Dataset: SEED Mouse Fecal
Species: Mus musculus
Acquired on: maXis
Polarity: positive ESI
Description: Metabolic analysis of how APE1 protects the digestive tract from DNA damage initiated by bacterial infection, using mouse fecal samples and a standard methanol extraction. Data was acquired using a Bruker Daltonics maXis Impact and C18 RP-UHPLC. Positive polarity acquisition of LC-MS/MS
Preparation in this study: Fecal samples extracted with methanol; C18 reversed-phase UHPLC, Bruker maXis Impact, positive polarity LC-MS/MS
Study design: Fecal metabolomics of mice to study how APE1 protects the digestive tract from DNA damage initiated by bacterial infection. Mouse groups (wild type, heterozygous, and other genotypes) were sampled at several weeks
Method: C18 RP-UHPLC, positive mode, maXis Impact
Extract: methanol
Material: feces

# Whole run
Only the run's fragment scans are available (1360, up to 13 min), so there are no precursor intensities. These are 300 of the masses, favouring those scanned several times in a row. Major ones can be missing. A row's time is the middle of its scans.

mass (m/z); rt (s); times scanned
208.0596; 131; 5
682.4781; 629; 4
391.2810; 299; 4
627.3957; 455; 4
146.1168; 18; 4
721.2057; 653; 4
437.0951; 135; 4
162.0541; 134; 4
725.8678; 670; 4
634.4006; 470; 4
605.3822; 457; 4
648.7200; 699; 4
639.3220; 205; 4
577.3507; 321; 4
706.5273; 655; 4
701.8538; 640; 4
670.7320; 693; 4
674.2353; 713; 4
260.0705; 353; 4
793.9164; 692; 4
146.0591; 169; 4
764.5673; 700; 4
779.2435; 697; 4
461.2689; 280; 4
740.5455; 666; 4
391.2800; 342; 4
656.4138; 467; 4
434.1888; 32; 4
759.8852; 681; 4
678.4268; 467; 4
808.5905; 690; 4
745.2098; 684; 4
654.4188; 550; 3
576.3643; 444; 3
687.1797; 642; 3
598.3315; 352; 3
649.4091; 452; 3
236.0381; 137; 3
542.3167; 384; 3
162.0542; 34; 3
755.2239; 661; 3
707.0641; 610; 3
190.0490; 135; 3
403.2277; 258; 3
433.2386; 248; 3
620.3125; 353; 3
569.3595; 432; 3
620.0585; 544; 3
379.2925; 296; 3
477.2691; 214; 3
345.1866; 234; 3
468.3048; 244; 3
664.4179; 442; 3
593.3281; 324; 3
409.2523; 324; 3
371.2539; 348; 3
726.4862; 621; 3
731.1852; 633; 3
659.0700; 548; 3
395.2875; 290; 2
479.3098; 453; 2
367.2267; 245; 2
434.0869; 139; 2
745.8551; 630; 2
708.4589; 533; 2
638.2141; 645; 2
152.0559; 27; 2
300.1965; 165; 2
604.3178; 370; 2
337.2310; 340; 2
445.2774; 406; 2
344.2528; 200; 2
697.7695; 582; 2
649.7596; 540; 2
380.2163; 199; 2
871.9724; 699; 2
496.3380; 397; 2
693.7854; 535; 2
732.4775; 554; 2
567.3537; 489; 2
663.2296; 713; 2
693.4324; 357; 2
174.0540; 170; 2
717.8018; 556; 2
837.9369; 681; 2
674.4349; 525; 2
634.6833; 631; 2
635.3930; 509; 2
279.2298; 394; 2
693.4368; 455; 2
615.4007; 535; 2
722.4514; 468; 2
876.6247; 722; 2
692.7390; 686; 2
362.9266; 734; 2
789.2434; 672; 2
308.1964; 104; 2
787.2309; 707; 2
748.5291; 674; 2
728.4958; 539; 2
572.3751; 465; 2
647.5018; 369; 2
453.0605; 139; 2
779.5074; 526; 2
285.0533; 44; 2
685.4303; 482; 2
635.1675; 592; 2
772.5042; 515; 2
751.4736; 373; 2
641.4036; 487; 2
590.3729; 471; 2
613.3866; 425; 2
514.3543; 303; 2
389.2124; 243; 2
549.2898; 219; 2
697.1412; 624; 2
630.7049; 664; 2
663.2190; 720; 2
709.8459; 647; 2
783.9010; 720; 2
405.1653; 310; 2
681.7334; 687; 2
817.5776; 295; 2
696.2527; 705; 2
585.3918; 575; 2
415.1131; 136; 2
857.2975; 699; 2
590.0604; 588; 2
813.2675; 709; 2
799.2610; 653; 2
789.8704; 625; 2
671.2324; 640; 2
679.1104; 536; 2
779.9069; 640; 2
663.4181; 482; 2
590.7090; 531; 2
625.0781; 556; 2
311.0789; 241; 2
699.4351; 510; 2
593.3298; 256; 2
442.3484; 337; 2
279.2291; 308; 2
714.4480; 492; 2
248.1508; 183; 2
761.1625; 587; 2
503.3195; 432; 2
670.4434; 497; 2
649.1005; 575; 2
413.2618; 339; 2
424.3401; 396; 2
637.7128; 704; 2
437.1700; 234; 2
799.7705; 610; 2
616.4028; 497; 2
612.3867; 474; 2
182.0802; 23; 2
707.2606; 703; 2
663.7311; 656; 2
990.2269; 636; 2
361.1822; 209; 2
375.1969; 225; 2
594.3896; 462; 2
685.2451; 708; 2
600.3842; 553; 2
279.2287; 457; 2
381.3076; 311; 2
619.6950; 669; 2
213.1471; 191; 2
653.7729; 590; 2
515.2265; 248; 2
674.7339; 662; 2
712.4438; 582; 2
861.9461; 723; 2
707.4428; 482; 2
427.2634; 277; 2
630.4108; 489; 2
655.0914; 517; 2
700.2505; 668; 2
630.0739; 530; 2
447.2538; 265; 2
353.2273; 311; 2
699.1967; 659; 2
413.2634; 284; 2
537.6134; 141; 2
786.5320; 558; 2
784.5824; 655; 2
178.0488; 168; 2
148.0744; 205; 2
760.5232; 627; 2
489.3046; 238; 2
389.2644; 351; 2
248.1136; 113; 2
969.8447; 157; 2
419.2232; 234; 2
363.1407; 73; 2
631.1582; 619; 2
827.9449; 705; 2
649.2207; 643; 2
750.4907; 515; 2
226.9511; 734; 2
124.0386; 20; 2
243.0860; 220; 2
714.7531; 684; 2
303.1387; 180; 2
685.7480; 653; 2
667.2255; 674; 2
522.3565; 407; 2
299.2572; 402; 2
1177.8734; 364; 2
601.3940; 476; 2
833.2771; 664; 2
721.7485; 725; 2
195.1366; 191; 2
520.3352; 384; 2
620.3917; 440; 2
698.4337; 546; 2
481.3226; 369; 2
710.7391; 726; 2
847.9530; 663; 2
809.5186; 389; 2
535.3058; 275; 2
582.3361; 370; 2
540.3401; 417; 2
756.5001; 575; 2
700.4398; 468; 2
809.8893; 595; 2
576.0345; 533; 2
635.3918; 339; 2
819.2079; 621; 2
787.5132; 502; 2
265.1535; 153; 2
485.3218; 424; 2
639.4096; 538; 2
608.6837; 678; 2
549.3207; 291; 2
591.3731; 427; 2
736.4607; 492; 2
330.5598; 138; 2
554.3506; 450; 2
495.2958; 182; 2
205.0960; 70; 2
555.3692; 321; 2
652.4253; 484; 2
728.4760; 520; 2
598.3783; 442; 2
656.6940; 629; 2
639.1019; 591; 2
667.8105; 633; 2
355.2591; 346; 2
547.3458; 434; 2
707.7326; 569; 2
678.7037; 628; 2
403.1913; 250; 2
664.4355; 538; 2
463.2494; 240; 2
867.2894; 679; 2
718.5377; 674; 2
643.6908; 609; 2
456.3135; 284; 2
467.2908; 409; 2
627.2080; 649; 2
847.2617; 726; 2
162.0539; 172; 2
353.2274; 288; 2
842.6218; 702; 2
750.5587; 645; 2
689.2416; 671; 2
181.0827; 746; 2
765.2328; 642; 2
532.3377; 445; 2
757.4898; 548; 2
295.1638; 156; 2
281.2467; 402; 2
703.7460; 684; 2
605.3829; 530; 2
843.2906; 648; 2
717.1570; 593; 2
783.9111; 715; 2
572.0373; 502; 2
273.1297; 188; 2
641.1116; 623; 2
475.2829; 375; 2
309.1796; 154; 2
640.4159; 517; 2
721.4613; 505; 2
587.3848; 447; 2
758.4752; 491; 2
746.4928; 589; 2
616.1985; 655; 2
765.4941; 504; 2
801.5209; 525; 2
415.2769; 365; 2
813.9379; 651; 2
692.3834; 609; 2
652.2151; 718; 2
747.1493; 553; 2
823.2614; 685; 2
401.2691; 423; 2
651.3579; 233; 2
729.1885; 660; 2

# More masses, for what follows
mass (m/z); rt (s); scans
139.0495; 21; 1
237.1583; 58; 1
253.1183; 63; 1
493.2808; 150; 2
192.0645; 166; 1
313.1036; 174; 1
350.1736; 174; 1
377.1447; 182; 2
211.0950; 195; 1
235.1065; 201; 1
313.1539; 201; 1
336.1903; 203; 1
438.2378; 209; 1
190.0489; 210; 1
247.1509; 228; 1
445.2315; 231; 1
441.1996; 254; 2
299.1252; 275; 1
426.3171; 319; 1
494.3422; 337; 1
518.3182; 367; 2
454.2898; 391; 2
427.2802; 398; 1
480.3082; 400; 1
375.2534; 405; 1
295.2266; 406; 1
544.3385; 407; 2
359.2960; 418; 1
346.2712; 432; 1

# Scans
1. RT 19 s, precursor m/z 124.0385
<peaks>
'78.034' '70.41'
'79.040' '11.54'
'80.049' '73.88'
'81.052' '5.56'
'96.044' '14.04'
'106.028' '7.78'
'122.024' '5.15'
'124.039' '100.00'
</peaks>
Putatively nicotinic acid (C6H5NO2, [M+H]+): c1(C(=O)O)cccnc1. Compound class: Organoheterocyclic compounds > Pyridines and derivatives.
Peak formulas, by exact mass: m/z 78.034 C5H4N+ (CH2O2 lost) | m/z 80.049 C5H6N+ (CO2 lost) | m/z 96.044 C5H6NO+ (CO lost) | m/z 106.028 C6H4NO+ (H2O lost) | m/z 124.039 C6H6NO2+ precursor

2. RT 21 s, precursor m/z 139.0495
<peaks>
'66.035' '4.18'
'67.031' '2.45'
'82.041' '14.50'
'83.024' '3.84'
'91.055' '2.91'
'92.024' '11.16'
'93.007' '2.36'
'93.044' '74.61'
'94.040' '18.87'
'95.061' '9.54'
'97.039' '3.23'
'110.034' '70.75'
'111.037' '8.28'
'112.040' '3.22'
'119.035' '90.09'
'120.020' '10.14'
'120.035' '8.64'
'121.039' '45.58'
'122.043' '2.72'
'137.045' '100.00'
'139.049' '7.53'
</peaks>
Likely Urocanic acid, O=C(O)C=Cc1cnc[nH]1 (C6H6N2O2, [M+H]+). Much of the strong signal is not assigned to this ion.

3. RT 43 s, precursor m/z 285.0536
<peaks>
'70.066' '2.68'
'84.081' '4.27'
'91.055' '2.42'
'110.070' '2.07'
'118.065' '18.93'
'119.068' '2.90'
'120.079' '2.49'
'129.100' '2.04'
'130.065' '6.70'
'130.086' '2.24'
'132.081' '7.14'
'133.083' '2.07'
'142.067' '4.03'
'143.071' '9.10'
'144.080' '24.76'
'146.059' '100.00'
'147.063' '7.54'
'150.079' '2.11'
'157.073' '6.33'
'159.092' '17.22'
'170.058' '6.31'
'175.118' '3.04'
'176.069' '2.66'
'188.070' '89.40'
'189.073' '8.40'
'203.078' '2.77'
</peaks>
Likely 3-(1H-indol-3-yl)-2-(sulfoamino)propanoic acid, O=C(O)C(Cc1c[nH]c2ccccc12)NS(=O)(=O)O (C11H12N2O5S, [M+H]+).
Structure candidates for C11H12N2O5S [M+H]+, most likely first: 73% 3-(1H-indol-3-yl)-2-(sulfoamino)propanoic acid, O=C(O)C(Cc1c[nH]c2ccccc12)NS(=O)(=O)O | 27% other
Peak formulas, by exact mass: m/z 84.081 C5H10N+ | m/z 118.065 C8H8N+ (piece *c1c[nH]c2ccccc12) | m/z 130.065 C9H8N+ indolylmethyl (quinolinium) | m/z 132.081 C9H10N+ (piece *Cc1c[nH]c2ccccc12) | m/z 144.080 C10H10N+ | m/z 146.059 C9H8NO+ | m/z 159.092 C10H11N2+ tryptophan immonium | m/z 188.070 C11H10NO2+ (piece *C(Cc1c[nH]c2ccccc12)C(=O)O)

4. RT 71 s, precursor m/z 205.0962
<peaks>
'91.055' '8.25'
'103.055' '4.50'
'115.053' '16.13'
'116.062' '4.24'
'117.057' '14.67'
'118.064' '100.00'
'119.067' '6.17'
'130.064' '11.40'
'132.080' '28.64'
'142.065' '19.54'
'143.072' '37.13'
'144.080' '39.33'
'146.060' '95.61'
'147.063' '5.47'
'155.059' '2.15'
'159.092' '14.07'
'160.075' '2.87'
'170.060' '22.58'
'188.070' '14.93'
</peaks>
[M+H]+ of Tryptophan (C11H12N2O2); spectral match. O=C(O)C(N)Cc1c[nH]c2ccccc12. Belongs to Organoheterocyclic compounds > Indoles and derivatives.
Peak formulas, by exact mass: m/z 115.053 C9H7+ (C2H6N2O2 lost) | m/z 118.064 C8H8N+ (piece *c1c[nH]c2ccccc12) | m/z 130.064 C9H8N+ indolylmethyl (quinolinium) | m/z 132.080 C9H10N+ (piece *Cc1c[nH]c2ccccc12) | m/z 142.065 C10H8N+ (CH5NO2 lost) | m/z 144.080 C10H10N+ (CH3NO2 lost) | m/z 146.060 C9H8NO+ (C2H5NO lost) | m/z 159.092 C10H11N2+ tryptophan immonium | m/z 170.060 C11H8NO+ (H2O + NH3 lost) | m/z 188.070 C11H10NO2+ (NH3 lost)

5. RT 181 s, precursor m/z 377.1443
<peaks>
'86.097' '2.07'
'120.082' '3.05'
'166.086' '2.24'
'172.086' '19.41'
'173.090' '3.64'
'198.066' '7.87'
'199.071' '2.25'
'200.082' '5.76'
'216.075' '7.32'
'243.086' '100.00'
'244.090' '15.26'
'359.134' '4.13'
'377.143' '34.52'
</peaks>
C17H20N4O6, [M+H]+: Riboflavin or an isomer (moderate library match). Cc1cc2nc3c(=O)[nH]c(=O)nc-3n(CC(O)C(O)C(O)CO)c2cc1C. Class: Organoheterocyclic compounds > Pteridines and derivatives.
Peak formulas, by exact mass: m/z 172.086 C10H10N3+ | m/z 198.066 C11H8N3O+ | m/z 359.134 C17H19N4O5+ (H2O lost) | m/z 377.143 C17H21N4O6+ precursor

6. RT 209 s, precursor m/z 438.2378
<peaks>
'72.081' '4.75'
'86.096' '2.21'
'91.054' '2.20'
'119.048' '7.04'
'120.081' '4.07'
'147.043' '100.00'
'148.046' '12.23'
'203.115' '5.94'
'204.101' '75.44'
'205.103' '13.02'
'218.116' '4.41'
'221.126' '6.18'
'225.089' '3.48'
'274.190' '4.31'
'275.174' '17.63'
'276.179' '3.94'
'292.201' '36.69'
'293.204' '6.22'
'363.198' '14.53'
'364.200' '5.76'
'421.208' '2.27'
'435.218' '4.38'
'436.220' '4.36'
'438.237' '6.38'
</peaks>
Tentative: Dicoumaroyl Spermidine (C25H31N3O4, [M+H]+), O=C(C=Cc1ccc(O)cc1)NCCCCNCCCNC(=O)C=Cc1ccc(O)cc1, or a close isomer. Belongs to Benzene and substituted derivatives.
Peak formulas, by exact mass: m/z 72.081 C4H10N+ | m/z 119.048 C8H7O+ | m/z 147.043 C9H7O2+ | m/z 203.115 C12H15N2O+ | m/z 204.101 C12H14NO2+ | m/z 221.126 C12H17N2O2+ | m/z 274.190 C16H24N3O+ | m/z 275.174 C16H23N2O2+ | m/z 292.201 C16H26N3O2+ | m/z 421.208 C25H29N2O4+ (NH3 lost) | m/z 438.237 C25H32N3O4+ precursor

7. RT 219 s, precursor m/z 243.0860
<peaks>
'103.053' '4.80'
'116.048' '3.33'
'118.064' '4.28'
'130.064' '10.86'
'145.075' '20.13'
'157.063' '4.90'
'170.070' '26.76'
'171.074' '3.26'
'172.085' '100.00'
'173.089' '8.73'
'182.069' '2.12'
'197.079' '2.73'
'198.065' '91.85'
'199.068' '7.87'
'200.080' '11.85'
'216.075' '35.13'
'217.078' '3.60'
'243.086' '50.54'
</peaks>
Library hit: lumichrome; C12H10N4O2; [M+H]+; Cc1cc2nc3nc(O)nc(O)c3nc2cc1C. Belongs to Organoheterocyclic compounds / Pteridines and derivatives.
Peak formulas, by exact mass: m/z 103.053 C8H7+ | m/z 118.064 C8H8N+ | m/z 130.064 C9H8N+ | m/z 145.075 C9H9N2+ (C3H2N2O2 lost) | m/z 170.070 C10H8N3+ (C2H3NO2 lost) | m/z 172.085 C10H10N3+ (C2HNO2 lost) | m/z 182.069 C11H8N3+ (CH3NO2 lost) | m/z 197.079 C11H9N4+ (CH2O2 lost) | m/z 198.065 C11H8N3O+ (CH3NO lost) | m/z 200.080 C11H10N3O+ (HNCO lost) | m/z 216.075 C11H10N3O2+ (HCN lost) | m/z 243.086 C12H11N4O2+ precursor

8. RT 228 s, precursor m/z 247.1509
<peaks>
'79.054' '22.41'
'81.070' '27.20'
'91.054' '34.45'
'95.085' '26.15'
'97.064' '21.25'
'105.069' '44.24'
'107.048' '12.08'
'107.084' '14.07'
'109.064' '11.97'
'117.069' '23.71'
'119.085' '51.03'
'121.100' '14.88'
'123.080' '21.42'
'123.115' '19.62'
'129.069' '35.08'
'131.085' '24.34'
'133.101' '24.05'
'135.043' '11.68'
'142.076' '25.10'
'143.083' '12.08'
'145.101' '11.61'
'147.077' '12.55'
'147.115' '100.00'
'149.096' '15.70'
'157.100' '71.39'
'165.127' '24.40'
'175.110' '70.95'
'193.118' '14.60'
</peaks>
Tentatively 5-hydroxydodecanedioic acid, O=C(O)CCCCCCC(O)CCCC(=O)O or a related isomer (C12H22O5, [M+H]+).
Peak formulas, by exact mass: m/z 79.054 C6H7+ | m/z 81.070 C6H9+ | m/z 91.054 C7H7+ | m/z 95.085 C7H11+ | m/z 97.064 C6H9O+ | m/z 105.069 C8H9+ | m/z 107.048 C7H7O+ | m/z 107.084 C8H11+ | m/z 109.064 C7H9O+ | m/z 117.069 C9H9+ | m/z 119.085 C9H11+ | m/z 121.100 C9H13+ | m/z 123.080 C8H11O+ | m/z 123.115 C9H15+ | m/z 129.069 C10H9+ | m/z 131.085 C10H11+ | m/z 133.101 C10H13+ | m/z 135.043 C8H7O2+ | m/z 145.101 C11H13+ | m/z 147.115 C11H15+ | m/z 149.096 C10H13O+ | m/z 157.100 C12H13+ | m/z 165.127 C11H17O+ | m/z 175.110 C12H15O+

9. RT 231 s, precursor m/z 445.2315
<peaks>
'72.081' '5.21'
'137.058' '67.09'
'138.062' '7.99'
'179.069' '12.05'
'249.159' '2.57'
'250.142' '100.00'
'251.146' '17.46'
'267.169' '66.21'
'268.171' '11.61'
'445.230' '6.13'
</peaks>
Tentatively JBIR-94, COc1cc(CCC(=O)NCCCCNC(=O)CCc2ccc(O)c(OC)c2)ccc1O (C24H32N2O6, [M+H]+). Class: Phenols.
Structure candidates for C24H32N2O6 [M+H]+, most likely first: 67% JBIR-94, COc1cc(CCC(=O)NCCCCNC(=O)CCc2ccc(O)c(OC)c2)ccc1O | 33% other
Peak formulas, by exact mass: m/z 72.081 C4H10N+ | m/z 137.058 C8H9O2+ | m/z 179.069 C10H11O3+ | m/z 250.142 C14H20NO3+ | m/z 267.169 C14H23N2O3+

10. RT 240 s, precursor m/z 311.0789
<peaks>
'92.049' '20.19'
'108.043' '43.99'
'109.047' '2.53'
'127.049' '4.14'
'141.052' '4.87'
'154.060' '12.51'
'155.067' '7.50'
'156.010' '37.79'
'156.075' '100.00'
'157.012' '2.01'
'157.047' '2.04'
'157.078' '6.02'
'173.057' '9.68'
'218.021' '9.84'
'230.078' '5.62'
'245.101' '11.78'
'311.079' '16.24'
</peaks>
Likely Sulfadimethoxine, COc1cc(NS(=O)(=O)c2ccc(N)cc2)nc(OC)n1 (C12H14N4O4S, [M+H]+). Class: Benzene and substituted derivatives.
Structure candidates for C12H14N4O4S [M+H]+, most likely first: 79% Sulfadimethoxine, COc1cc(NS(=O)(=O)c2ccc(N)cc2)nc(OC)n1 | 9% sulphamoprine, COc1cc(OC)nc(NS(=O)(=O)c2ccc(N)cc2)n1 | 5% Sulfadoxine, COc1ncnc(NS(=O)(=O)c2ccc(N)cc2)c1OC | 7% other
Peak formulas, by exact mass: m/z 92.049 C6H6N+ (piece *c1ccc(N)cc1) | m/z 108.043 C6H6NO+ | m/z 127.049 C5H7N2O2+ | m/z 154.060 C6H8N3O2+ (piece *Nc1cc(OC)nc(OC)n1) | m/z 156.010 C6H6NO2S+ (piece *S(=O)(=O)c1ccc(N)cc1) | m/z 156.075 C6H10N3O2+ (piece *Nc1cc(OC)nc(OC)n1) | m/z 218.021 C6H8N3O4S+ (piece *S(=O)(=O)Nc1cc(OC)nc(OC)n1) | m/z 245.101 C12H13N4O2+ (H2O2S lost) | m/z 311.079 C12H15N4O4S+ precursor

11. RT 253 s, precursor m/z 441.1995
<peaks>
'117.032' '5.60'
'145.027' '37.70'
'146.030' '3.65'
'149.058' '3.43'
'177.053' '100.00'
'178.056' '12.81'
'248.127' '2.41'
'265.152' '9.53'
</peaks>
Level 3: C24H28N2O6 | [M+H]+ | Diferuloyl putrescine or isomer | COc1cc(C=CC(=O)NCCCCNC(=O)C=Cc2ccc(O)c(OC)c2)ccc1O. (Phenols).
Peak formulas, by exact mass: m/z 117.032 C8H5O+ | m/z 145.027 C9H5O2+ | m/z 149.058 C9H9O2+ | m/z 177.053 C10H9O3+ | m/z 248.127 C14H18NO3+ | m/z 265.152 C14H21N2O3+

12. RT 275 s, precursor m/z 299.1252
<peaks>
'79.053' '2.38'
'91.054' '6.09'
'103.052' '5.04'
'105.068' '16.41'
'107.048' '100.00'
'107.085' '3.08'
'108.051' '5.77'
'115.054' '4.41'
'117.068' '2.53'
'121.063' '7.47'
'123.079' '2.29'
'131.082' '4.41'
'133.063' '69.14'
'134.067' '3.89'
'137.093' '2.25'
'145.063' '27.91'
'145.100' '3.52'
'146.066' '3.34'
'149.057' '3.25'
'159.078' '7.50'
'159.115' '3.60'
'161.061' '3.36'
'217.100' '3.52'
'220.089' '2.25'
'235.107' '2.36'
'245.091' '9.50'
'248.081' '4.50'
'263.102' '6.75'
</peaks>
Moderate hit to Enterolactone, O=C1OCC(Cc2cccc(O)c2)C1Cc1cccc(O)c1; C18H18O4 as [M+H]+. The formula is firmer than the structure. (Lignans, neolignans and related compounds > Furanoid lignans).
Peak formulas, by exact mass: m/z 105.068 C8H9+ | m/z 107.048 C7H7O+ | m/z 121.063 C8H9O+ | m/z 133.063 C9H9O+ | m/z 145.063 C10H9O+ | m/z 159.078 C11H11O+ | m/z 217.100 C17H13+

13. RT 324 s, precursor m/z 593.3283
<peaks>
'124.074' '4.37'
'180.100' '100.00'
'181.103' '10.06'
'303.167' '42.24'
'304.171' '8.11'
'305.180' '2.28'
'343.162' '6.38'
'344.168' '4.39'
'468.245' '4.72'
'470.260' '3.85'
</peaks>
Tentatively Urobilinogen, CCC1=C(C)C(Cc2[nH]c(Cc3[nH]c(CC4NC(=O)C(C)=C4CC)c(C)c3CCC(=O)O)c(CCC(=O)O)c2C)NC1=O (C33H44N4O6, [M+H]+). Class: Tetrapyrroles and derivatives.
Structure candidates for C33H44N4O6 [M+H]+, most likely first: 65% Urobilinogen, CCC1=C(C)C(Cc2[nH]c(Cc3[nH]c(CC4NC(=O)C(C)=C4CC)c(C)c3CCC(=O)O)c(CCC(=O)O)c2C)NC1=O | 6% CCC1=C(C)C(Cc2[nH]c(Cc3[nH]c(CC4NC(=O)C(CC)=C4C)c(C)c3CCC(=O)O)c(CCC(=O)O)c2C)NC1=O | 29% other
Peak formulas, by exact mass: m/z 124.074 C7H10NO+ | m/z 343.162 C19H23N2O4+ | m/z 468.245 C26H34N3O5+

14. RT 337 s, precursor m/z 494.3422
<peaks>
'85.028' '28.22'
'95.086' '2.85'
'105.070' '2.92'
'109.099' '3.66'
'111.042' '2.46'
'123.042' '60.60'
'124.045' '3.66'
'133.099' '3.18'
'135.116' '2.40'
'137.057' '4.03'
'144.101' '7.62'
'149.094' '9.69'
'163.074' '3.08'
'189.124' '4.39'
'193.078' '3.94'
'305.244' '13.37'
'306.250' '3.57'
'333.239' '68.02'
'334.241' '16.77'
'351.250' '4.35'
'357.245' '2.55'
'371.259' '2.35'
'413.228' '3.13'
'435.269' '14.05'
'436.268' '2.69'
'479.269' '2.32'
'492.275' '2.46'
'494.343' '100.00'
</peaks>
Fragments are those of a acylcarnitine. Mass fits CAR 21:4;O2, C28H47NO6, as [M+H]+.
Peak formulas, by exact mass: m/z 85.028 C4H5O2+ | m/z 95.086 C7H11+ | m/z 105.070 C8H9+ | m/z 123.042 C7H7O2+ | m/z 144.101 C7H14NO2+ | m/z 149.094 C10H13O+ | m/z 163.074 C10H11O2+ | m/z 305.244 C20H33O2+ | m/z 333.239 C21H33O3+ | m/z 351.250 C21H35O4+ | m/z 435.269 C25H39O6+ (C3H9N lost) | m/z 494.343 C28H48NO6+ precursor

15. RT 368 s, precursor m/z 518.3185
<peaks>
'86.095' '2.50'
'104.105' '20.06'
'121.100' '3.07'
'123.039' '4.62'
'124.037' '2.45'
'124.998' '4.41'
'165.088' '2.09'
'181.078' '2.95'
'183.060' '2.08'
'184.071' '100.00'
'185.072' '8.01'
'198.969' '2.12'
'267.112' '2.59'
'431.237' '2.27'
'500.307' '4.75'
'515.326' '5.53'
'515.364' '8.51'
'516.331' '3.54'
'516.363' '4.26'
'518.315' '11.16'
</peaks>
Likely the lipid LPC 18:3 (C26H48NO7P, [M+H]+).
Peak formulas, by exact mass: m/z 124.998 C2H6O4P+ | m/z 184.071 C5H15NO4P+ | m/z 500.307 C26H47NO6P+ (H2O lost)

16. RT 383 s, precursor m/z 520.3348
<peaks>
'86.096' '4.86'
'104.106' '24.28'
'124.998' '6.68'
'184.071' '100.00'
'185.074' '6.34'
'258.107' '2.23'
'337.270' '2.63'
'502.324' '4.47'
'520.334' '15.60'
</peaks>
LPC 18:2, C26H50NO7P, [M+H]+; lysophosphatidylcholine by its class-specific fragments.
Peak formulas, by exact mass: m/z 86.096 C5H12N+ | m/z 104.106 C5H14NO+ | m/z 124.998 C2H6O4P+ | m/z 184.071 C5H15NO4P+ | m/z 502.324 C26H49NO6P+ (H2O lost) | m/z 520.334 C26H51NO7P+ precursor

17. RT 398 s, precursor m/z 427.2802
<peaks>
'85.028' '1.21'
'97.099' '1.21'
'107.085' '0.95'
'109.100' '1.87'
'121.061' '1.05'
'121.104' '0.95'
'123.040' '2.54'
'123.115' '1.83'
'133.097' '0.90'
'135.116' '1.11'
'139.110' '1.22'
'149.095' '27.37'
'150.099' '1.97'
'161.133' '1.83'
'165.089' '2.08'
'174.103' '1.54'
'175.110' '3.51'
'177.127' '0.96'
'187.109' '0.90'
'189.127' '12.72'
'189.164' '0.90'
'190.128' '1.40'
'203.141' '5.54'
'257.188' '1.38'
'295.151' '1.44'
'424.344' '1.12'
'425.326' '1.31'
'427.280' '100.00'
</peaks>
Tentatively methyl (3alpha)-3-hydroxy-12-oxocholan-24-oate, COC(=O)CCC(C)C1CCC2C3CCC4CC(O)CCC4(C)C3CC(=O)C12C or a related isomer (C25H40O4, [M+Na]+). This ion alone may not settle the call.
Peak formulas, by exact mass: m/z 85.028 C4H5O2+ | m/z 97.099 C7H13+ | m/z 109.100 C8H13+ | m/z 123.040 C5H8NaO2+ | m/z 135.116 C10H15+ | m/z 149.095 C10H13O+ | m/z 189.127 C13H17O+ | m/z 427.280 C25H40NaO4+ precursor

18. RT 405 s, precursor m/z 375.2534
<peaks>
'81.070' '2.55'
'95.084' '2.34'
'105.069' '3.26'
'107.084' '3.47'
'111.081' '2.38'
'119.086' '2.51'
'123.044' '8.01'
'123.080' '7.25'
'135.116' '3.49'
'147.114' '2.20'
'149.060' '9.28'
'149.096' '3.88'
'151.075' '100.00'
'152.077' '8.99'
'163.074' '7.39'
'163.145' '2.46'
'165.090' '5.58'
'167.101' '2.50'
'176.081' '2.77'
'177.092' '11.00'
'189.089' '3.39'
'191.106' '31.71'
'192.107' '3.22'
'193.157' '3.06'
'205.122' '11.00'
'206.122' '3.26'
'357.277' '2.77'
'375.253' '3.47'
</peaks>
Tentatively CC(=CCCC1(C)CCc2cc(O)c(C)c(C)c2O1)CCCC(C)C(=O)O (C23H34O4, [M+H]+).
Structure candidates for C23H34O4 [M+H]+, most likely first: 58% CC(=CCCC1(C)CCc2cc(O)c(C)c(C)c2O1)CCCC(C)C(=O)O | 42% other
Peak formulas, by exact mass: m/z 123.044 C7H7O2+ | m/z 123.080 C8H11O+ | m/z 149.060 C9H9O2+ | m/z 151.075 C9H11O2+ | m/z 163.074 C10H11O2+ | m/z 165.090 C10H13O2+ | m/z 191.106 C12H15O2+ | m/z 205.122 C13H17O2+ | m/z 375.253 C23H35O4+ precursor

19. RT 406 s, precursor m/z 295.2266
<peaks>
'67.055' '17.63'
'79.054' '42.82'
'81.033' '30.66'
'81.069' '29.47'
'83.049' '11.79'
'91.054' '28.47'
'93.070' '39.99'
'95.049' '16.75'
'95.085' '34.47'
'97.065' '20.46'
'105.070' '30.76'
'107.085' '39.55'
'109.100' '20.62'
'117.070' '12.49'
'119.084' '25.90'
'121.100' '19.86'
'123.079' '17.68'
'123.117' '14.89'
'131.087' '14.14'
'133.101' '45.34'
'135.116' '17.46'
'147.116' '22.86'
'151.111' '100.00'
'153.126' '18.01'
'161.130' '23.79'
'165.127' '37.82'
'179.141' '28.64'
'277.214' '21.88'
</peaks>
Tentatively the lipid FA 18:3;O (C18H30O3, [M+H]+).
Peak formulas, by exact mass: m/z 67.055 C5H7+ | m/z 79.054 C6H7+ | m/z 81.033 C5H5O+ | m/z 81.069 C6H9+ | m/z 83.049 C5H7O+ | m/z 91.054 C7H7+ | m/z 93.070 C7H9+ | m/z 95.049 C6H7O+ | m/z 95.085 C7H11+ | m/z 97.065 C6H9O+ | m/z 105.070 C8H9+ | m/z 107.085 C8H11+ | m/z 109.100 C8H13+ | m/z 117.070 C9H9+ | m/z 119.084 C9H11+ | m/z 121.100 C9H13+ | m/z 123.079 C8H11O+ | m/z 133.101 C10H13+ | m/z 135.116 C10H15+ | m/z 147.116 C11H15+ | m/z 151.111 C10H15O+ | m/z 153.126 C10H17O+ | m/z 161.130 C12H17+ | m/z 165.127 C11H17O+ | m/z 179.141 C12H19O+ | m/z 277.214 C18H29O2+ (H2O lost)

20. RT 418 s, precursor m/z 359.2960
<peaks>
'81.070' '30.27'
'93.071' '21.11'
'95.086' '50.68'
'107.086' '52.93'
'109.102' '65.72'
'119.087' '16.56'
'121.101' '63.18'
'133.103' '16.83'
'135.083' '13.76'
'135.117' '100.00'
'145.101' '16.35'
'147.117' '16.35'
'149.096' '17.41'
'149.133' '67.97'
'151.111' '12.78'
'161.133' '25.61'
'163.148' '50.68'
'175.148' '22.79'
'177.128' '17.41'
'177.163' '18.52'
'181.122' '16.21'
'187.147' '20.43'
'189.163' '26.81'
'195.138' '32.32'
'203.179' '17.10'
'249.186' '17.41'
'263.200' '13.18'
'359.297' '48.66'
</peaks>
[M+H-H2O]+ of Lithocholic acid (C24H40O3); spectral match. C12(C)CCC(O)CC1CCC1C2CCC2(C)C(C(C)CCC(=O)O)CCC12. Belongs to Lipids and lipid-like molecules / Steroids and steroid derivatives.
Peak formulas, by exact mass: m/z 81.070 C6H9+ | m/z 93.071 C7H9+ | m/z 95.086 C7H11+ | m/z 107.086 C8H11+ | m/z 109.102 C8H13+ | m/z 121.101 C9H13+ | m/z 135.117 C10H15+ | m/z 145.101 C11H13+ | m/z 147.117 C11H15+ | m/z 149.096 C10H13O+ | m/z 149.133 C11H17+ | m/z 151.111 C10H15O+ | m/z 161.133 C12H17+ | m/z 163.148 C12H19+ | m/z 175.148 C13H19+ | m/z 177.163 C13H21+ | m/z 181.122 C11H17O2+ | m/z 187.147 C14H19+ | m/z 189.163 C14H21+ | m/z 195.138 C12H19O2+ | m/z 203.179 C15H23+

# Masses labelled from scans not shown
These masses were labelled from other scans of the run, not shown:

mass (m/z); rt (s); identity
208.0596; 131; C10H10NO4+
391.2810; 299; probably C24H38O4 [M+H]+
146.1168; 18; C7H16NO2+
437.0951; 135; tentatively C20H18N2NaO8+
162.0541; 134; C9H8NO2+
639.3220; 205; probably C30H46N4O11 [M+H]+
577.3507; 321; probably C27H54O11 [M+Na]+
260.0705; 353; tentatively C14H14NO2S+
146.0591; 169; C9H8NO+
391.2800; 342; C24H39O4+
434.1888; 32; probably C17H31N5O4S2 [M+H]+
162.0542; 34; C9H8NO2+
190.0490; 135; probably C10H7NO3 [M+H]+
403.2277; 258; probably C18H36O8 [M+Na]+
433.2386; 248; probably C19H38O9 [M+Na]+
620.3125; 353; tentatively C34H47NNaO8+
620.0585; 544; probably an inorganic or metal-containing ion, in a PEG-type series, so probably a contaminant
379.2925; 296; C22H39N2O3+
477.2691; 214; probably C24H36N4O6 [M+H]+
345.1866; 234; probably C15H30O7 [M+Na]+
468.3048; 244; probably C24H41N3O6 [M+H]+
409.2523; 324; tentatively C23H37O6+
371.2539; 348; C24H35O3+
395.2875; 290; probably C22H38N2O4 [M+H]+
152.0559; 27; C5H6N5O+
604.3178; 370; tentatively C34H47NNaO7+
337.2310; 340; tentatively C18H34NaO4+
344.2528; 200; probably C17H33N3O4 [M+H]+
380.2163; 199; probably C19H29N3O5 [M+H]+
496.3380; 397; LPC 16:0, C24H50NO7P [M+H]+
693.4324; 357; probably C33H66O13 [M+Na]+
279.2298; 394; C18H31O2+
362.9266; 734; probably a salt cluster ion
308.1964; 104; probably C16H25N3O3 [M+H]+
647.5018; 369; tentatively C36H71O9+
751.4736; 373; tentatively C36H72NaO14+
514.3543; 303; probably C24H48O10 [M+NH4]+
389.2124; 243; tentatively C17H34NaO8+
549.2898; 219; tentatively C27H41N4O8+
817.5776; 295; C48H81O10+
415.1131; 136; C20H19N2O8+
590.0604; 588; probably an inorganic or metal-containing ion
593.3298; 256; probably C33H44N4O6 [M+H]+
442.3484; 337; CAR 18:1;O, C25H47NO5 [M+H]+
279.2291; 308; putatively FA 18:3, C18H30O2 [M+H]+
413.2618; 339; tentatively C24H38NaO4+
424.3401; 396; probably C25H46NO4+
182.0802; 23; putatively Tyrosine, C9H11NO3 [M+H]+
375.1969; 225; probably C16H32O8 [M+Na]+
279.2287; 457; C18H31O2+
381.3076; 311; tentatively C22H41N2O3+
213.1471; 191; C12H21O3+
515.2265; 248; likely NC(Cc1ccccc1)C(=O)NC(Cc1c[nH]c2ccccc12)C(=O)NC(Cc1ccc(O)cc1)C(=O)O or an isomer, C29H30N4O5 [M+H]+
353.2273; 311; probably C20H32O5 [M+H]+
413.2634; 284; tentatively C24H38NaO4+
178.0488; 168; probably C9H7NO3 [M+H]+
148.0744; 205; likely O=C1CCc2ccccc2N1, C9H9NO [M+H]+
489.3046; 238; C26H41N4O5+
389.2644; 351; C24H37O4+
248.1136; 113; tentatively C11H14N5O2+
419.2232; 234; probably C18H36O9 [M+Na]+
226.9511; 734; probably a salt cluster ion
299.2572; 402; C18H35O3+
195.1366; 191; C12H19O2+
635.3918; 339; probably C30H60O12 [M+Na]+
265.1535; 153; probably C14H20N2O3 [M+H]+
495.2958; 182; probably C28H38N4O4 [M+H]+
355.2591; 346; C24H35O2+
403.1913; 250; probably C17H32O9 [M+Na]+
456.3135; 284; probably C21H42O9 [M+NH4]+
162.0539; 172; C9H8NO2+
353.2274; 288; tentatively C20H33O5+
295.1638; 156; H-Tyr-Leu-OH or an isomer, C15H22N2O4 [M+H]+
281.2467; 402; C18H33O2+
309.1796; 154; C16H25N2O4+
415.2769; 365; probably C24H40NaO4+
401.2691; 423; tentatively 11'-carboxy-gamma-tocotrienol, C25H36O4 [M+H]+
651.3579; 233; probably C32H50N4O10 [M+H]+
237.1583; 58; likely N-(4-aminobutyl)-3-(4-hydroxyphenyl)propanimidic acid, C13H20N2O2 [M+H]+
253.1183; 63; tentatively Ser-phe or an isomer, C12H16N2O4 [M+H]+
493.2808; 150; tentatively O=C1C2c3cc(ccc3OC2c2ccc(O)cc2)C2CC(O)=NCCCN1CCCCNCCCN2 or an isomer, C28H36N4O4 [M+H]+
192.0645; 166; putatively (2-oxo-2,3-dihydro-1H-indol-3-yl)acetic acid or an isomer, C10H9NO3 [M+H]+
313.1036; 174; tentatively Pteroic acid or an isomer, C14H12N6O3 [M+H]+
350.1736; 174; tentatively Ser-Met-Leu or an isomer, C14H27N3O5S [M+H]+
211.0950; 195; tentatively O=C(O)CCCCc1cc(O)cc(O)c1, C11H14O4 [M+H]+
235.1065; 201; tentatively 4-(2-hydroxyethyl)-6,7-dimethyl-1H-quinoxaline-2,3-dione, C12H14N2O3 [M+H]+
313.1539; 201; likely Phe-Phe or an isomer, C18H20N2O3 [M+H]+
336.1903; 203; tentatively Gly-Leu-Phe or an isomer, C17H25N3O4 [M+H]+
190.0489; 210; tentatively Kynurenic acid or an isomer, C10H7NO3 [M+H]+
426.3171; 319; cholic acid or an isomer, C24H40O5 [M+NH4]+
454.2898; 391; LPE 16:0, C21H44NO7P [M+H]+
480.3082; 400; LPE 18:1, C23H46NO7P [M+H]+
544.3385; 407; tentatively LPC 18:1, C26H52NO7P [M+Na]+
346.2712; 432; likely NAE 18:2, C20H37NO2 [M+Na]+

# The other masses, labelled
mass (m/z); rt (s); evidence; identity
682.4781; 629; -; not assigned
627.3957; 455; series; probably a PEG-type polymer or detergent, in a series with steps of C2H4O
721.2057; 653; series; probably a PEG-type polymer or detergent, in a series with steps of C2H4O
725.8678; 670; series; probably a PEG-type polymer or detergent, in a series with steps of C2H4O
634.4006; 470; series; probably a PEG-type polymer or detergent, in a series with steps of C2H4O
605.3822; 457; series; probably a PEG-type polymer or detergent, in a series with steps of C2H4O
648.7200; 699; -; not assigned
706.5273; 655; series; probably a PEG-type polymer or detergent, in a series with steps of C2H4O
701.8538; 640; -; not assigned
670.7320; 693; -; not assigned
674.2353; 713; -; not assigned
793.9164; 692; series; probably a PEG-type polymer or detergent, in a series with steps of C2H4O
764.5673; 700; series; probably a PEG-type polymer or detergent, in a series with steps of C2H4O
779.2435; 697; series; probably a PEG-type polymer or detergent, in a series with steps of C2H4O
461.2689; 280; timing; probably [M+Na]+ of the molecule that gives 456.3135 (C21H42O9)
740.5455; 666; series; probably a PEG-type polymer or detergent, in a series with steps of C2H4O
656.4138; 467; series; probably a PEG-type polymer or detergent, in a series with steps of C2H4O
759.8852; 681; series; probably a PEG-type polymer or detergent, in a series with steps of C2H4O
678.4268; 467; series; probably a PEG-type polymer or detergent, in a series with steps of C2H4O
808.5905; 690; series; probably a PEG-type polymer or detergent, in a series with steps of C2H4O
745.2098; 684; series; probably a PEG-type polymer or detergent, in a series with steps of C2H4O
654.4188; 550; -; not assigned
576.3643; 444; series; probably a PEG-type polymer or detergent, in a series with steps of C2H4O
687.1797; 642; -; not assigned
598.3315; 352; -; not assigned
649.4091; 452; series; probably a PEG-type polymer or detergent, in a series with steps of C2H4O
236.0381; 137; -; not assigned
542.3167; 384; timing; probably [M+Na]+ of the molecule that gives 520.3352 (LPC 18:2)
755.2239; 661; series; probably a PEG-type polymer or detergent, in a series with steps of C2H4O
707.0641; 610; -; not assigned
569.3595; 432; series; probably a PEG-type polymer or detergent, in a series with steps of C2H4O
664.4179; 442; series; probably a PEG-type polymer or detergent, in a series with steps of C2H4O
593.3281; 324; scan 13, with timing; tentatively Urobilinogen, C33H44N4O6 [M+H]+, though it may just be [M+K]+ of the molecule that gives 577.3507 (C27H54O11)
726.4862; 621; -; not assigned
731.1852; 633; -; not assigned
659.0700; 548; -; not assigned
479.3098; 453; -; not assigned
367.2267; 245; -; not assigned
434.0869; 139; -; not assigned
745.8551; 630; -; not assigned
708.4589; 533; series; probably a PEG-type polymer or detergent, in a series with steps of C2H4O
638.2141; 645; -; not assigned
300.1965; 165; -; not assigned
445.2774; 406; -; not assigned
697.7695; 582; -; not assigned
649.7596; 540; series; probably a PEG-type polymer or detergent, in a series with steps of C2H4O
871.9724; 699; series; probably a PEG-type polymer or detergent, in a series with steps of C2H4O
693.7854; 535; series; probably a PEG-type polymer or detergent, in a series with steps of C2H4O
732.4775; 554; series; probably a PEG-type polymer or detergent, in a series with steps of C2H4O
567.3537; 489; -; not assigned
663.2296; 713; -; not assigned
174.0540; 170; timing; probably [M+H-H2O]+ of the molecule that gives 192.0645 (putatively (2-oxo-2,3-dihydro-1H-indol-3-yl)acetic acid or an isomer)
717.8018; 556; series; probably a PEG-type polymer or detergent, in a series with steps of C2H4O
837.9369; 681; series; probably a PEG-type polymer or detergent, in a series with steps of C2H4O
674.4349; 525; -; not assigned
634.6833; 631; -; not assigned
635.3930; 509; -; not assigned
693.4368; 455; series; probably a PEG-type polymer or detergent, in a series with steps of C2H4O
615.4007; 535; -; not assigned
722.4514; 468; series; probably a PEG-type polymer or detergent, in a series with steps of C2H4O
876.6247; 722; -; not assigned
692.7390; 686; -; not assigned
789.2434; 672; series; probably a PEG-type polymer or detergent, in a series with steps of C2H4O
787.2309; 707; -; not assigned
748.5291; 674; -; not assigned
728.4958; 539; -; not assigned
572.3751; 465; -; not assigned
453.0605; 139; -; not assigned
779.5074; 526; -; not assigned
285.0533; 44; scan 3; likely 3-(1H-indol-3-yl)-2-(sulfoamino)propanoic acid, C11H12N2O5S [M+H]+
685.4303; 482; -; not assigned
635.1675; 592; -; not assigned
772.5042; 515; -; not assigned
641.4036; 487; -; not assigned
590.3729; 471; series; probably a PEG-type polymer or detergent, in a series with steps of C2H4O
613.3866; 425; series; probably a PEG-type polymer or detergent, in a series with steps of C2H4O
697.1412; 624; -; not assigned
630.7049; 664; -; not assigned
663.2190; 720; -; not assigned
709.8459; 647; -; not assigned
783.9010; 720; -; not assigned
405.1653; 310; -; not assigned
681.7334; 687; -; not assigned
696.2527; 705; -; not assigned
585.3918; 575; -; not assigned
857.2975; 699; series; probably a PEG-type polymer or detergent, in a series with steps of C2H4O
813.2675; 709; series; probably a PEG-type polymer or detergent, in a series with steps of C2H4O
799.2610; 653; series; probably a PEG-type polymer or detergent, in a series with steps of C2H4O
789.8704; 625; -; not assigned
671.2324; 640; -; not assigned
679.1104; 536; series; probably a PEG-type polymer or detergent, in a series with steps of C2H4O
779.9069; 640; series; probably a PEG-type polymer or detergent, in a series with steps of C2H4O
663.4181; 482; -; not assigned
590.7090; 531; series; probably a PEG-type polymer or detergent, in a series with steps of C2H4O
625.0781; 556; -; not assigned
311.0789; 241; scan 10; likely Sulfadimethoxine, C12H14N4O4S [M+H]+, often an added standard
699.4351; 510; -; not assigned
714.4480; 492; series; probably a PEG-type polymer or detergent, in a series with steps of C2H4O
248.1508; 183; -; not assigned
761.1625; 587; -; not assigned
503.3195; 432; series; probably a PEG-type polymer or detergent, in a series with steps of C2H4O
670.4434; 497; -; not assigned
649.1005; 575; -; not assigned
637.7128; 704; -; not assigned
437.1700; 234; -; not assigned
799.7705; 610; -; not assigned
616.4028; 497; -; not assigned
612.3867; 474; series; probably a PEG-type polymer or detergent, in a series with steps of C2H4O
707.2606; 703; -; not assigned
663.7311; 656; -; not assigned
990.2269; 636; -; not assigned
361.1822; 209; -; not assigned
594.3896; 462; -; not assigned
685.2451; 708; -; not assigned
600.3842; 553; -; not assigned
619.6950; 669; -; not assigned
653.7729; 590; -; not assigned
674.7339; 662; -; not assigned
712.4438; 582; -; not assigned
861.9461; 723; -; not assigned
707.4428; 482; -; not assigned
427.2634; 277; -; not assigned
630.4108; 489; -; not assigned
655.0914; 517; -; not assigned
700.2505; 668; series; probably a PEG-type polymer or detergent, in a series with steps of C2H4O
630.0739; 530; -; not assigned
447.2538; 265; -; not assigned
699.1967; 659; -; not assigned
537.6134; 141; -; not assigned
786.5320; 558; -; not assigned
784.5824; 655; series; probably a PEG-type polymer or detergent, in a series with steps of C2H4O
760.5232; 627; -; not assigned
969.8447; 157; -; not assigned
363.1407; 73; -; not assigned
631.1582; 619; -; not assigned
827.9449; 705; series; probably a PEG-type polymer or detergent, in a series with steps of C2H4O
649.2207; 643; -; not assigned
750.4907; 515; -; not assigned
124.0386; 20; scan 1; putatively nicotinic acid, C6H5NO2 [M+H]+
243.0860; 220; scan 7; putatively lumichrome, C12H10N4O2 [M+H]+
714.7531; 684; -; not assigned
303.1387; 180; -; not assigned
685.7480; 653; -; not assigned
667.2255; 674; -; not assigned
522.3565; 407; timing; probably [M+H]+ of the molecule that gives 544.3385 (tentatively LPC 18:1)
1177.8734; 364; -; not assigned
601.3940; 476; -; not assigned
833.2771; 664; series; probably a PEG-type polymer or detergent, in a series with steps of C2H4O
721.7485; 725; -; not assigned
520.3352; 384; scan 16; LPC 18:2, C26H50NO7P [M+H]+
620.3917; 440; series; probably a PEG-type polymer or detergent, in a series with steps of C2H4O
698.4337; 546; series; probably a PEG-type polymer or detergent, in a series with steps of C2H4O
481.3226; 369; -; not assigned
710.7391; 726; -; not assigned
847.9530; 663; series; probably a PEG-type polymer or detergent, in a series with steps of C2H4O
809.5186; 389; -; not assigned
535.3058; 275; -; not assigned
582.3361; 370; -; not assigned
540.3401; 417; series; probably a PEG-type polymer or detergent, in a series with steps of C2H4O
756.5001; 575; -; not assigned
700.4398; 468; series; probably a PEG-type polymer or detergent, in a series with steps of C2H4O
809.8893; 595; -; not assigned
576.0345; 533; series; probably a PEG-type polymer or detergent, in a series with steps of C2H4O
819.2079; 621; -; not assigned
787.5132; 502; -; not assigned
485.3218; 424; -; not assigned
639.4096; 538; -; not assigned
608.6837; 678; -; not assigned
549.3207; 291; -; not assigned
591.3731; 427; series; probably a PEG-type polymer or detergent, in a series with steps of C2H4O
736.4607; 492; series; probably a PEG-type polymer or detergent, in a series with steps of C2H4O
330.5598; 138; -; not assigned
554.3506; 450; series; probably a PEG-type polymer or detergent, in a series with steps of C2H4O
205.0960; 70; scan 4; putatively Tryptophan, C11H12N2O2 [M+H]+
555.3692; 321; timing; probably [M+H]+ of the molecule that gives 577.3507 (C27H54O11)
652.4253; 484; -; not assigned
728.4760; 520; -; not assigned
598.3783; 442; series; probably a PEG-type polymer or detergent, in a series with steps of C2H4O
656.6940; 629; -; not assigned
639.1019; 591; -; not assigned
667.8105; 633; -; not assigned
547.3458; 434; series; probably a PEG-type polymer or detergent, in a series with steps of C2H4O
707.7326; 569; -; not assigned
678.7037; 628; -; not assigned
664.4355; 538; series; probably a PEG-type polymer or detergent, in a series with steps of C2H4O
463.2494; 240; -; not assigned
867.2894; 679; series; probably a PEG-type polymer or detergent, in a series with steps of C2H4O
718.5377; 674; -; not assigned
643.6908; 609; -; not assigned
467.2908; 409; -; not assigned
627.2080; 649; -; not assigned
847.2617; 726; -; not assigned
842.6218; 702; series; probably a PEG-type polymer or detergent, in a series with steps of C2H4O
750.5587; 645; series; probably a PEG-type polymer or detergent, in a series with steps of C2H4O
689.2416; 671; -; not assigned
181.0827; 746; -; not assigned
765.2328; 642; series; probably a PEG-type polymer or detergent, in a series with steps of C2H4O
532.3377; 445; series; probably a PEG-type polymer or detergent, in a series with steps of C2H4O
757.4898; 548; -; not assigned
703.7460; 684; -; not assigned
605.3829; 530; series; probably a PEG-type polymer or detergent, in a series with steps of C2H4O
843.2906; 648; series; probably a PEG-type polymer or detergent, in a series with steps of C2H4O
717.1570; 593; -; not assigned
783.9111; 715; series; probably a PEG-type polymer or detergent, in a series with steps of C2H4O
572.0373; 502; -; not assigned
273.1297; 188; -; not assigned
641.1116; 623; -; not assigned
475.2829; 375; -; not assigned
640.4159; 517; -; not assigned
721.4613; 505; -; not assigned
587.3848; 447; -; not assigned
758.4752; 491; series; probably a PEG-type polymer or detergent, in a series with steps of C2H4O
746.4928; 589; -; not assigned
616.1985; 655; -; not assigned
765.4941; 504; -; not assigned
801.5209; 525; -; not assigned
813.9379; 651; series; probably a PEG-type polymer or detergent, in a series with steps of C2H4O
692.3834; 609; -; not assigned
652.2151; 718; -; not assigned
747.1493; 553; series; probably a PEG-type polymer or detergent, in a series with steps of C2H4O
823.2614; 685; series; probably a PEG-type polymer or detergent, in a series with steps of C2H4O
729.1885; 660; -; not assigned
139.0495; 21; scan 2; likely Urocanic acid, C6H6N2O2 [M+H]+ (the spectrum may be mixed)
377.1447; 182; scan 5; tentatively Riboflavin or an isomer, C17H20N4O6 [M+H]+
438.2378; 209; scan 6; tentatively Dicoumaroyl Spermidine or an isomer, C25H31N3O4 [M+H]+
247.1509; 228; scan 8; tentatively 5-hydroxydodecanedioic acid or an isomer, C12H22O5 [M+H]+
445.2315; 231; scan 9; tentatively JBIR-94, C24H32N2O6 [M+H]+
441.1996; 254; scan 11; tentatively Diferuloyl putrescine or an isomer, C24H28N2O6 [M+H]+
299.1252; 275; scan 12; tentatively Enterolactone or an isomer, C18H18O4 [M+H]+
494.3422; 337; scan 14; CAR 21:4;O2, C28H47NO6 [M+H]+
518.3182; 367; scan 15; likely LPC 18:3, C26H48NO7P [M+H]+
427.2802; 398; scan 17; tentatively methyl (3alpha)-3-hydroxy-12-oxocholan-24-oate or an isomer, C25H40O4 [M+Na]+
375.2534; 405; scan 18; tentatively CC(=CCCC1(C)CCc2cc(O)c(C)c(C)c2O1)CCCC(C)C(=O)O, C23H34O4 [M+H]+
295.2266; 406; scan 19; tentatively FA 18:3;O, C18H30O3 [M+H]+
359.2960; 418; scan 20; putatively Lithocholic acid, C24H40O3 [M+H-H2O]+

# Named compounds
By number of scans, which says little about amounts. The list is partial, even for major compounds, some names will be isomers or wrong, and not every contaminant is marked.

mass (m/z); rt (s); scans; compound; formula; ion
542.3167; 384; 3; LPC 18:2; C26H50NO7P; probably [M+Na]+
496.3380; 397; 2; LPC 16:0; C24H50NO7P; [M+H]+
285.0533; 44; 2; likely 3-(1H-indol-3-yl)-2-(sulfoamino)propanoic acid; C11H12N2O5S; [M+H]+
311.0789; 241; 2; likely Sulfadimethoxine, often an added standard; C12H14N4O4S; [M+H]+
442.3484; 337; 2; CAR 18:1;O; C25H47NO5; [M+H]+
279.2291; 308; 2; putatively FA 18:3; C18H30O2; [M+H]+
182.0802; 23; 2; putatively Tyrosine; C9H11NO3; [M+H]+
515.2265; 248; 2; likely NC(Cc1ccccc1)C(=O)NC(Cc1c[nH]c2ccccc12)C(=O)NC(Cc1ccc(O)cc1)C(=O)O or an isomer; C29H30N4O5; [M+H]+
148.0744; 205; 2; likely O=C1CCc2ccccc2N1; C9H9NO; [M+H]+
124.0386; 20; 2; putatively nicotinic acid; C6H5NO2; [M+H]+
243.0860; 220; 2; putatively lumichrome; C12H10N4O2; [M+H]+
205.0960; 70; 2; putatively Tryptophan; C11H12N2O2; [M+H]+
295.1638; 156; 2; H-Tyr-Leu-OH or an isomer; C15H22N2O4; [M+H]+
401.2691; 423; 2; tentatively 11'-carboxy-gamma-tocotrienol; C25H36O4; [M+H]+
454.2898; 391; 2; LPE 16:0; C21H44NO7P; [M+H]+
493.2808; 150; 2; tentatively O=C1C2c3cc(ccc3OC2c2ccc(O)cc2)C2CC(O)=NCCCN1CCCCNCCCN2 or an isomer; C28H36N4O4; [M+H]+
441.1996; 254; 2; tentatively Diferuloyl putrescine or an isomer; C24H28N2O6; [M+H]+
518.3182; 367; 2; likely LPC 18:3; C26H48NO7P; [M+H]+
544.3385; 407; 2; tentatively LPC 18:1; C26H52NO7P; [M+Na]+
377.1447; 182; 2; tentatively Riboflavin or an isomer; C17H20N4O6; [M+H]+
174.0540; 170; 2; putatively (2-oxo-2,3-dihydro-1H-indol-3-yl)acetic acid or an isomer; C10H9NO3; probably [M+H-H2O]+
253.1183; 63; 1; tentatively Ser-phe or an isomer; C12H16N2O4; [M+H]+
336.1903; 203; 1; tentatively Gly-Leu-Phe or an isomer; C17H25N3O4; [M+H]+
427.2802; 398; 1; tentatively methyl (3alpha)-3-hydroxy-12-oxocholan-24-oate or an isomer; C25H40O4; [M+Na]+
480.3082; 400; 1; LPE 18:1; C23H46NO7P; [M+H]+
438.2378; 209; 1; tentatively Dicoumaroyl Spermidine or an isomer; C25H31N3O4; [M+H]+
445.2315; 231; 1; tentatively JBIR-94; C24H32N2O6; [M+H]+
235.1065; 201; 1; tentatively 4-(2-hydroxyethyl)-6,7-dimethyl-1H-quinoxaline-2,3-dione; C12H14N2O3; [M+H]+
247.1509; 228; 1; tentatively 5-hydroxydodecanedioic acid or an isomer; C12H22O5; [M+H]+
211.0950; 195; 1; tentatively O=C(O)CCCCc1cc(O)cc(O)c1; C11H14O4; [M+H]+
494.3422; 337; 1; CAR 21:4;O2; C28H47NO6; [M+H]+
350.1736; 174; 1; tentatively Ser-Met-Leu or an isomer; C14H27N3O5S; [M+H]+
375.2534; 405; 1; tentatively CC(=CCCC1(C)CCc2cc(O)c(C)c(C)c2O1)CCCC(C)C(=O)O; C23H34O4; [M+H]+
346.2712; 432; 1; likely NAE 18:2; C20H37NO2; [M+Na]+
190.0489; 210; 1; tentatively Kynurenic acid or an isomer; C10H7NO3; [M+H]+
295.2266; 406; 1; tentatively FA 18:3;O; C18H30O3; [M+H]+
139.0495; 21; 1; likely Urocanic acid (the spectrum may be mixed); C6H6N2O2; [M+H]+
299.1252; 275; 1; tentatively Enterolactone or an isomer; C18H18O4; [M+H]+
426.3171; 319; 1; cholic acid or an isomer; C24H40O5; [M+NH4]+
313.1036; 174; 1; tentatively Pteroic acid or an isomer; C14H12N6O3; [M+H]+
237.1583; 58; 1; likely N-(4-aminobutyl)-3-(4-hydroxyphenyl)propanimidic acid; C13H20N2O2; [M+H]+
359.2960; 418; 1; putatively Lithocholic acid; C24H40O3; [M+H-H2O]+
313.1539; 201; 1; likely Phe-Phe or an isomer; C18H20N2O3; [M+H]+